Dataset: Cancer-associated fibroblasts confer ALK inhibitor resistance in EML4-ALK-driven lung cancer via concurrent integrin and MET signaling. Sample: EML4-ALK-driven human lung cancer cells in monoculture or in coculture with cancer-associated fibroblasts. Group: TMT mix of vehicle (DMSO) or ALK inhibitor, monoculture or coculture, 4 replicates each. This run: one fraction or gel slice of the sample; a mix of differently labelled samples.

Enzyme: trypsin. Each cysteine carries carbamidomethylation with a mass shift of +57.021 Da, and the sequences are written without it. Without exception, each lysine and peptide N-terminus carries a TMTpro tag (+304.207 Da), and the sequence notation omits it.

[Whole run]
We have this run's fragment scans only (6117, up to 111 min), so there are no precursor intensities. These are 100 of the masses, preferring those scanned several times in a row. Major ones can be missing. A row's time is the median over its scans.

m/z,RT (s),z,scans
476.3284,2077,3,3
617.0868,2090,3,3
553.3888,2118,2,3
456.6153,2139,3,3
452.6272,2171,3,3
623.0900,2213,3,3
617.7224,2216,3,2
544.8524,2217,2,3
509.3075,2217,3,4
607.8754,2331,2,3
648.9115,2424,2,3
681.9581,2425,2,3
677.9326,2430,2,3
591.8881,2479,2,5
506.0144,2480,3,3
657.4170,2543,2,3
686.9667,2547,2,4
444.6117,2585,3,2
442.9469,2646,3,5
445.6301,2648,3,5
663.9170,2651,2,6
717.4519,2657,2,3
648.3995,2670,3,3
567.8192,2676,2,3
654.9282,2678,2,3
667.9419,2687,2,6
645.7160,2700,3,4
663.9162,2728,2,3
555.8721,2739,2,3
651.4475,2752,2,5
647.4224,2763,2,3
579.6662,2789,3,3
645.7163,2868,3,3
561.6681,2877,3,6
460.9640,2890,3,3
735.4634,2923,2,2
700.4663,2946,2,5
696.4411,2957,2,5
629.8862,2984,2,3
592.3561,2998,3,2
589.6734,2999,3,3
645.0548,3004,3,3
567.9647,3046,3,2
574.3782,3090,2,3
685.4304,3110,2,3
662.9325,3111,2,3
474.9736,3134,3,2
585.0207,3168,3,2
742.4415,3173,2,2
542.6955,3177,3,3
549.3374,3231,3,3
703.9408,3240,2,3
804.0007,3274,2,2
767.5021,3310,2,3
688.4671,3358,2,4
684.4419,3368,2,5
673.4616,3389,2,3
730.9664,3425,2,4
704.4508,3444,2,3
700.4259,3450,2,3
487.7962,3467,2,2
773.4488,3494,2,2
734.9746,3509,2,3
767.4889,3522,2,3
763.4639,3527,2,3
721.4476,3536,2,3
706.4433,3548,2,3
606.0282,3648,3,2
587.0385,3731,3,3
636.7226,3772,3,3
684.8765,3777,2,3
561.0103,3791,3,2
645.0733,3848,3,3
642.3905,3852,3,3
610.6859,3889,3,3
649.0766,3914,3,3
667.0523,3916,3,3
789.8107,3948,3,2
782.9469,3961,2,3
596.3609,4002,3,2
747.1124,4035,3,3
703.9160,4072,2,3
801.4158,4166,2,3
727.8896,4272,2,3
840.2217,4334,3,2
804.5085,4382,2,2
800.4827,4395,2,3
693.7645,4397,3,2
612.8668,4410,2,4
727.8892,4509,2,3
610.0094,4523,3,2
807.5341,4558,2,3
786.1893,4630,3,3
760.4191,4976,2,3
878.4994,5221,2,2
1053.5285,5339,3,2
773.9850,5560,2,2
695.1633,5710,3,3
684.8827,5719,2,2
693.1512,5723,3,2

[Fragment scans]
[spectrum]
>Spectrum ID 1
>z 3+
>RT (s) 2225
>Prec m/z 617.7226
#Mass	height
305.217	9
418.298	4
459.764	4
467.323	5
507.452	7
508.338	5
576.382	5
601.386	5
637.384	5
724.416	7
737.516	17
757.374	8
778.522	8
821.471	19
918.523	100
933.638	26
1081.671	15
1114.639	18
Assignments: 305.217 cleaved tag; 459.764 y6++; 467.323 b3++; 508.338 y2; 637.384 y3; 724.416 y4; 737.516 b1; 821.471 y5; 918.523 y6; 933.638 b3; 1114.639 y8
Candidates, best first:
  KPVPPSEGK | high
Protein: Bcl-2-like protein 13 (BCL2L13, Q9BXK5)

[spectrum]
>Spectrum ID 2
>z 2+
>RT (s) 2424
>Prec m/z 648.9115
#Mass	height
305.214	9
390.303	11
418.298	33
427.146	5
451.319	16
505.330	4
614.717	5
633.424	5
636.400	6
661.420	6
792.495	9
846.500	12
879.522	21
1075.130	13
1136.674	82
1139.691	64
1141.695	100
Assignments: 305.214 cleaved tag; 390.303 a1; 418.298 b1; 451.319 y1; 505.330 b2; 633.424 a4; 636.400 y3; 661.420 b4; 792.495 y5; 846.500 b6; 879.522 y6
Candidates, best first:
  ISGVNAK | fairly high
Protein: EH domain-containing protein 4 (EHD4, Q9H223)

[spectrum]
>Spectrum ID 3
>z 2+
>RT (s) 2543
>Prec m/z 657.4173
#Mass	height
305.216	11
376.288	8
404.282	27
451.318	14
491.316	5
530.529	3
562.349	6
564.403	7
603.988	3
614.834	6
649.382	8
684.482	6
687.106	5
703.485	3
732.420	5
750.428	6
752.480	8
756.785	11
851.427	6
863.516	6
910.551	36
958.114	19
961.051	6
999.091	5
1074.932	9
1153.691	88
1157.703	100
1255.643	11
Assignments: 305.216 cleaved tag; 376.288 a1; 404.282 b1; 451.318 y1; 491.316 b2; 562.349 b3; 564.403 y2; 649.382 b4; 732.420 b5-H2O; 750.428 b5; 752.480 y4; 863.516 b6; 910.551 y6
Candidates, best first:
  VSASTLK | high
Protein: Zinc finger protein 638 (ZNF638, Q14966) (or a close relative)

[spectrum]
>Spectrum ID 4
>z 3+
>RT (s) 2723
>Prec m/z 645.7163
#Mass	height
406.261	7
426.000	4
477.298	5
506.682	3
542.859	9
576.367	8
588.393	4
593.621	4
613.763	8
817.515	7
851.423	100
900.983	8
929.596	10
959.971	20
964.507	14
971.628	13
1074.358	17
Assignments: 406.261 b1; 477.298 b2; 542.859 y7++; 576.367 b3; 851.423 b5; 964.507 b6; 971.628 y6
Candidates, best first:
  TAVCDIPPRGLK | fairly high
Protein: Tubulin beta-4A chain (TUBB4A, P04350) (or a close relative)

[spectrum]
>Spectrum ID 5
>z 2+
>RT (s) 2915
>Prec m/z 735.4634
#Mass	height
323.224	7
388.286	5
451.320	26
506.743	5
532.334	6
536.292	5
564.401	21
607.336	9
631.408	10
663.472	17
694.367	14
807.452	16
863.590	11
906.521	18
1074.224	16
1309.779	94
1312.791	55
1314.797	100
Assignments: 451.320 y1; 564.401 y2; 607.336 b4; 663.472 y3; 694.367 b5; 807.452 b6; 863.590 y5; 906.521 b7
Candidates, best first:
  GSSASLVLK | high
Protein: Solute carrier family 25 member 3 (SLC25A3, Q00325)

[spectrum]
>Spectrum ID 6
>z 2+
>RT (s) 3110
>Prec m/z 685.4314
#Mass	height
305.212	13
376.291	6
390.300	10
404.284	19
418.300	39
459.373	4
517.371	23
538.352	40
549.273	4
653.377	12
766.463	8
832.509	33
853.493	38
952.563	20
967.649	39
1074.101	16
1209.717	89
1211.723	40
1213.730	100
Assignments: 305.212 cleaved tag; 390.300 a1; 418.300 b1; 517.371 b2; 538.352 y2; 653.377 y3; 766.463 y4; 832.509 b5; 853.493 y5; 952.563 y6
Candidates, best first:
  LVSIDSK | high
Protein: Filamin-C (FLNC, Q14315) (or a close relative)

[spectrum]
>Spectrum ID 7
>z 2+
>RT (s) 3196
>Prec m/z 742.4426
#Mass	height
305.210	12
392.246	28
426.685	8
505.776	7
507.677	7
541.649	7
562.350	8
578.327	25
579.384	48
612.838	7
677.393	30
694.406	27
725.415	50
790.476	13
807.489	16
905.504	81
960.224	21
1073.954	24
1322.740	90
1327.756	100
Assignments: 392.246 b1; 562.350 y2-NH3; 578.327 b2; 579.384 y2; 677.393 b3; 694.406 y3; 790.476 b4; 807.489 y4; 905.504 b5
Candidates, best first:
  SWVIDQK | high
Protein: Obg-like ATPase 1 (OLA1, Q9NTK5)

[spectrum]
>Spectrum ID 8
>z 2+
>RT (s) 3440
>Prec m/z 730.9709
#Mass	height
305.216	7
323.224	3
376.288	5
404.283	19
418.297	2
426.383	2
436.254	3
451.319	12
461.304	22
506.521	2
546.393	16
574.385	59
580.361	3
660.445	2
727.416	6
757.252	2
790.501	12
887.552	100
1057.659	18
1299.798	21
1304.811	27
Assignments: 305.216 cleaved tag; 376.288 a1; 404.283 b1; 451.319 y1; 461.304 b2; 546.393 a3; 574.385 b3; 580.361 y2; 790.501 y4; 887.552 y5; 1057.659 y7
Candidates, best first:
  VGLPPLEK | high
Protein: Trifunctional enzyme subunit beta, mitochondrial (HADHB, P55084)

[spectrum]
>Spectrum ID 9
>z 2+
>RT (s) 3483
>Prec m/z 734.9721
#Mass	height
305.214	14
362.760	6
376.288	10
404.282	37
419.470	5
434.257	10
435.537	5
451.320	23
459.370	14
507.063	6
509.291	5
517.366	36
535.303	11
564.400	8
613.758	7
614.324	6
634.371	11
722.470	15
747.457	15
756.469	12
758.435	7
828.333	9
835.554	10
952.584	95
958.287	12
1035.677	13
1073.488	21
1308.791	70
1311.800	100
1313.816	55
Assignments: 305.214 cleaved tag; 434.257 b1; 451.320 y1; 535.303 b2; 564.400 y2; 634.371 b3; 722.470 y4; 747.457 b4; 835.554 y5; 1035.677 y7
Candidates, best first:
  ETVLSALK | fairly high
Protein: Nuclear envelope pore membrane protein POM 121 (POM121, Q96HA1) (or a close relative)

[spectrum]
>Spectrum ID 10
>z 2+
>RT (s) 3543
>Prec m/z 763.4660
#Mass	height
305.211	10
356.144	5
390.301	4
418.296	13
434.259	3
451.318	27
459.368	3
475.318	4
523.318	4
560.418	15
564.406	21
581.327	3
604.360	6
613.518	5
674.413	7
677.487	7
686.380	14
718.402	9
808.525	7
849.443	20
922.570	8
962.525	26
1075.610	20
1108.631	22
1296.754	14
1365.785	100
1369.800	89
Assignments: 305.211 cleaved tag; 390.301 a1; 418.296 b1; 451.318 y1; 475.318 b2; 564.406 y2; 604.360 b3; 677.487 y3; 718.402 b4; 808.525 y4; 849.443 b5; 922.570 y5; 962.525 b6; 1075.610 b7; 1108.631 y7
Candidates, best first:
  LGENMILK | high
Protein: Elongation factor Ts, mitochondrial (TSFM, P43897)

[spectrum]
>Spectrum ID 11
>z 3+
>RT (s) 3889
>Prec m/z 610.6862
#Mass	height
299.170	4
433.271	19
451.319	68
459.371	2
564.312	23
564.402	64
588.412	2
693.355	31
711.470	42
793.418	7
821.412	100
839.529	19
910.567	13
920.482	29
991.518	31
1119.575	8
Assignments: 299.170 internal QVA; 433.271 b1; 451.319 y1; 564.312 b2; 564.402 y2; 693.355 b3; 711.470 y3; 793.418 a4; 821.412 b4; 839.529 y4; 910.567 y5; 920.482 b5; 991.518 b6; 1119.575 b7
Candidates, best first:
  QMEQVAQFLK | high
Protein: Transgelin (TAGLN, Q01995)

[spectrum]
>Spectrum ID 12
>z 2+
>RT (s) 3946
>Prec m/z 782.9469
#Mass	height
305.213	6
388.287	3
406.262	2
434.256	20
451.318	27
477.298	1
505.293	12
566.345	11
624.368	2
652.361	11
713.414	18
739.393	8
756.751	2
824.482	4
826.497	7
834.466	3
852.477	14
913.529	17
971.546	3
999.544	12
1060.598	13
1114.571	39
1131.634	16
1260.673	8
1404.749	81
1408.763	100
Assignments: 305.213 cleaved tag; 406.262 a1; 434.256 b1; 451.318 y1; 477.298 a2; 505.293 b2; 566.345 y2; 624.368 a3; 652.361 b3; 713.414 y3; 739.393 b4; 824.482 a5; 826.497 y4; 834.466 b5-H2O; 852.477 b5; 913.529 y5; 971.546 a6; 999.544 b6; 1060.598 y6; 1114.571 b7; 1131.634 y7
Candidates, best first:
  EAFSLFDK | high
Protein: Calmodulin-1 (CALM1, P0DP23) (or a close relative)

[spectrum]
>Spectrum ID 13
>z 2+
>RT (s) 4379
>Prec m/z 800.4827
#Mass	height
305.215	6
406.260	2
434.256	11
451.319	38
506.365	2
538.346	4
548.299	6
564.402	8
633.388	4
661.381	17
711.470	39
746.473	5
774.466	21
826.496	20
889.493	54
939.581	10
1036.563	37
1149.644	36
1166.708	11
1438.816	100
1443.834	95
Assignments: 305.215 cleaved tag; 406.260 a1; 434.256 b1; 451.319 y1; 548.299 b2; 564.402 y2; 633.388 a3; 661.381 b3; 711.470 y3; 746.473 a4; 774.466 b4; 826.496 y4; 889.493 b5; 939.581 y5; 1036.563 b6; 1149.644 b7; 1166.708 y7
Candidates, best first:
  ENLLDFIK | high
Protein: Protein disulfide-isomerase (P4HB, P07237)

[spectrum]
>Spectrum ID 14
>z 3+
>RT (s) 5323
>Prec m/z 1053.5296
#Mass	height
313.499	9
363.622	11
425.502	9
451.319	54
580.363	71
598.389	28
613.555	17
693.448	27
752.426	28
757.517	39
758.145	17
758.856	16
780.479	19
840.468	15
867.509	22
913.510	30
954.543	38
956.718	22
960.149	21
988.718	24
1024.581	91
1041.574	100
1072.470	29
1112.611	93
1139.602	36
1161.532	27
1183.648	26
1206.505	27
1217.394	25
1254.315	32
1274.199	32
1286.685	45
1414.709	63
Assignments: 451.319 y1; 580.363 y2; 693.448 y3; 780.479 y4; 840.468 b4; 867.509 y5; 954.543 y6; 1024.581 b6; 1041.574 y7; 1112.611 y8; 1139.602 b7; 1183.648 y9; 1286.685 b8
Candidates, best first:
  LCYVALDFEQEMATAASSSSLEK | high
Protein: Actin, cytoplasmic 2 (ACTG1, P63261) (or a close relative)

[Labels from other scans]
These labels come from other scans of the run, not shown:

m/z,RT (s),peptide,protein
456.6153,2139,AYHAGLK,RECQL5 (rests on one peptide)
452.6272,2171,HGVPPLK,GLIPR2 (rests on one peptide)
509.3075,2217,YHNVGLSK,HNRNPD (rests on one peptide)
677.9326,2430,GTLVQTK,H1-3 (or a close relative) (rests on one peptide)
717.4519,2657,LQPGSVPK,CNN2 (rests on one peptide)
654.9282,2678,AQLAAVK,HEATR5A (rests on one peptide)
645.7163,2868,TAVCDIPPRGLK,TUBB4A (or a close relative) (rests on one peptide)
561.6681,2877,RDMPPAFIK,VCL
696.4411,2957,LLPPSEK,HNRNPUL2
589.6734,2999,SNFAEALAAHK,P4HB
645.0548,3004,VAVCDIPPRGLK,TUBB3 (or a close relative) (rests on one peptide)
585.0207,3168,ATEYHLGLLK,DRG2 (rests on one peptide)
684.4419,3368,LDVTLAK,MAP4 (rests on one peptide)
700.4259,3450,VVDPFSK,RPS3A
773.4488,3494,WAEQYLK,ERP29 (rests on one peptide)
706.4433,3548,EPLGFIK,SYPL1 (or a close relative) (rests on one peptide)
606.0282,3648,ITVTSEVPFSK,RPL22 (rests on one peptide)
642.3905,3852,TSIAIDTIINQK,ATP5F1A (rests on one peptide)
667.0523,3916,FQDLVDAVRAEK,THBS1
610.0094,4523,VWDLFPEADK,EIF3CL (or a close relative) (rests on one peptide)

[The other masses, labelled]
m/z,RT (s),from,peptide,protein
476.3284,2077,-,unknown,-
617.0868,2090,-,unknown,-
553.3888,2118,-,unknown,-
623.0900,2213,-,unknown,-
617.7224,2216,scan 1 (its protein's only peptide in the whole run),KPVPPSEGK,BCL2L13 (rests on one peptide)
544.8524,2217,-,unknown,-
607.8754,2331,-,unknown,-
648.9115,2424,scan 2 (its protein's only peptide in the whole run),ISGVNAK,EHD4 (rests on one peptide)
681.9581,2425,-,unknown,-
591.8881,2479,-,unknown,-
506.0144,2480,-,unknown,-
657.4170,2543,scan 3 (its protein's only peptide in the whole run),VSASTLK,ZNF638 (or a close relative) (rests on one peptide)
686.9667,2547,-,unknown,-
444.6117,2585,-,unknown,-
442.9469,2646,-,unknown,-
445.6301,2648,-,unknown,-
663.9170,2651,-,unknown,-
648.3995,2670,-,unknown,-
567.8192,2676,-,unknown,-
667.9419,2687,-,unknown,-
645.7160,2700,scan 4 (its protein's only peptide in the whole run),TAVCDIPPRGLK,TUBB4A (or a close relative) (rests on one peptide)
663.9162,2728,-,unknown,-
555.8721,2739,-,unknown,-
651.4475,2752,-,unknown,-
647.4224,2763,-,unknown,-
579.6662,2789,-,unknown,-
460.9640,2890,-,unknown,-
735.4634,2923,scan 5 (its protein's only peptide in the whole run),GSSASLVLK,SLC25A3 (rests on one peptide)
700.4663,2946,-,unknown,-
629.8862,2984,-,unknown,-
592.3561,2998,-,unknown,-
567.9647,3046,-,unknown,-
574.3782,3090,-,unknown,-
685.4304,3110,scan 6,LVSIDSK,FLNC (or a close relative)
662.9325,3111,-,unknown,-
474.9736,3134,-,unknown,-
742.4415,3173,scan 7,SWVIDQK,OLA1
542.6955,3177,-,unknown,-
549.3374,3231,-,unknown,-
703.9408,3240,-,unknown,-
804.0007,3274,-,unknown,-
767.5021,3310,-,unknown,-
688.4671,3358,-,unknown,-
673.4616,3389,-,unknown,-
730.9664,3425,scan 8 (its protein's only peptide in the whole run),VGLPPLEK,HADHB (rests on one peptide)
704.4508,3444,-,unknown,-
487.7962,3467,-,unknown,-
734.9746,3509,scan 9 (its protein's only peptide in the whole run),ETVLSALK,POM121 (or a close relative) (rests on one peptide)
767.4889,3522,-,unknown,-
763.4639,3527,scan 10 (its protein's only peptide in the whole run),LGENMILK,TSFM (rests on one peptide)
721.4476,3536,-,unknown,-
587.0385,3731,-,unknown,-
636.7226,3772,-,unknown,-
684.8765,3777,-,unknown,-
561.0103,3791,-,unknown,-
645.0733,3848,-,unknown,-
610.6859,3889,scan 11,QMEQVAQFLK,TAGLN
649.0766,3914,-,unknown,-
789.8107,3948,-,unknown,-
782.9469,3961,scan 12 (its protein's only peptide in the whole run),EAFSLFDK,CALM1 (or a close relative) (rests on one peptide)
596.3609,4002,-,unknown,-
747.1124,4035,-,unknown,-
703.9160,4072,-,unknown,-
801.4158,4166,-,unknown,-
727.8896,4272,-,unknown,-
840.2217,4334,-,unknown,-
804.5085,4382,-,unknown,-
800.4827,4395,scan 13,ENLLDFIK,P4HB
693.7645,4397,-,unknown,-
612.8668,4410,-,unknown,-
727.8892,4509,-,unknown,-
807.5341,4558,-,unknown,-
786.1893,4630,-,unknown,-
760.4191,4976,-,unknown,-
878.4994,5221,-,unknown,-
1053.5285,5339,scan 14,LCYVALDFEQEMATAASSSSLEK,ACTG1 (or a close relative)
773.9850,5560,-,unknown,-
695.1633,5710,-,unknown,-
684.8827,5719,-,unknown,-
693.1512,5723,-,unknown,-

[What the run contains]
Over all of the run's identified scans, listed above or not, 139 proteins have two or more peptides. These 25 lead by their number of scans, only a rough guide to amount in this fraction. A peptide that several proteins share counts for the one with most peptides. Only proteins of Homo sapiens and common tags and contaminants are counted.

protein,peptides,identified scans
"Neuroblast differentiation-associated protein AHNAK (AHNAK, Q09666)",8,28
"Protein disulfide-isomerase (P4HB, P07237)",5,11
"Filamin-C (FLNC, Q14315)",5,9
"Transgelin (TAGLN, Q01995)",2,7
"Heterogeneous nuclear ribonucleoprotein U-like protein 2 (HNRNPUL2, Q1KMD3)",2,6
"Vinculin (VCL, P18206)",2,6
"Nucleolin (NCL, P19338)",2,6
"Plectin (PLEC, Q15149)",3,5
"Filamin-A (FLNA, P21333)",3,5
"Talin-1 (TLN1, Q9Y490)",3,5
"Coatomer subunit alpha (COPA, P53621)",3,5
"Myosin-9 (MYH9, P35579)",3,5
"Microtubule-actin cross-linking factor 1, isoforms 1/2/3/4/5 (MACF1, Q9UPN3)",3,5
"Heat shock 70 kDa protein 4 (HSPA4, P34932)",3,5
"Coronin-1C (CORO1C, Q9ULV4)",2,5
"Elongation factor 1-alpha 1 (EEF1A1, P68104) (or a close relative)",2,5
"Transketolase (TKT, P29401)",2,5
"Large ribosomal subunit protein uL6 (RPL9, P32969)",2,5
"Lysosome membrane protein 2 (SCARB2, Q14108)",2,5
"Peptidyl-prolyl cis-trans isomerase B (PPIB, P23284)",2,5
"Plastin-3 (PLS3, P13797)",2,5
"Small ribosomal subunit protein eS1 (RPS3A, P61247)",2,5
"Glyceraldehyde-3-phosphate dehydrogenase (GAPDH, P04406)",4,4
"Dystonin (DST, Q03001)",4,4
"EH domain-containing protein 2 (EHD2, Q9NZN4)",3,4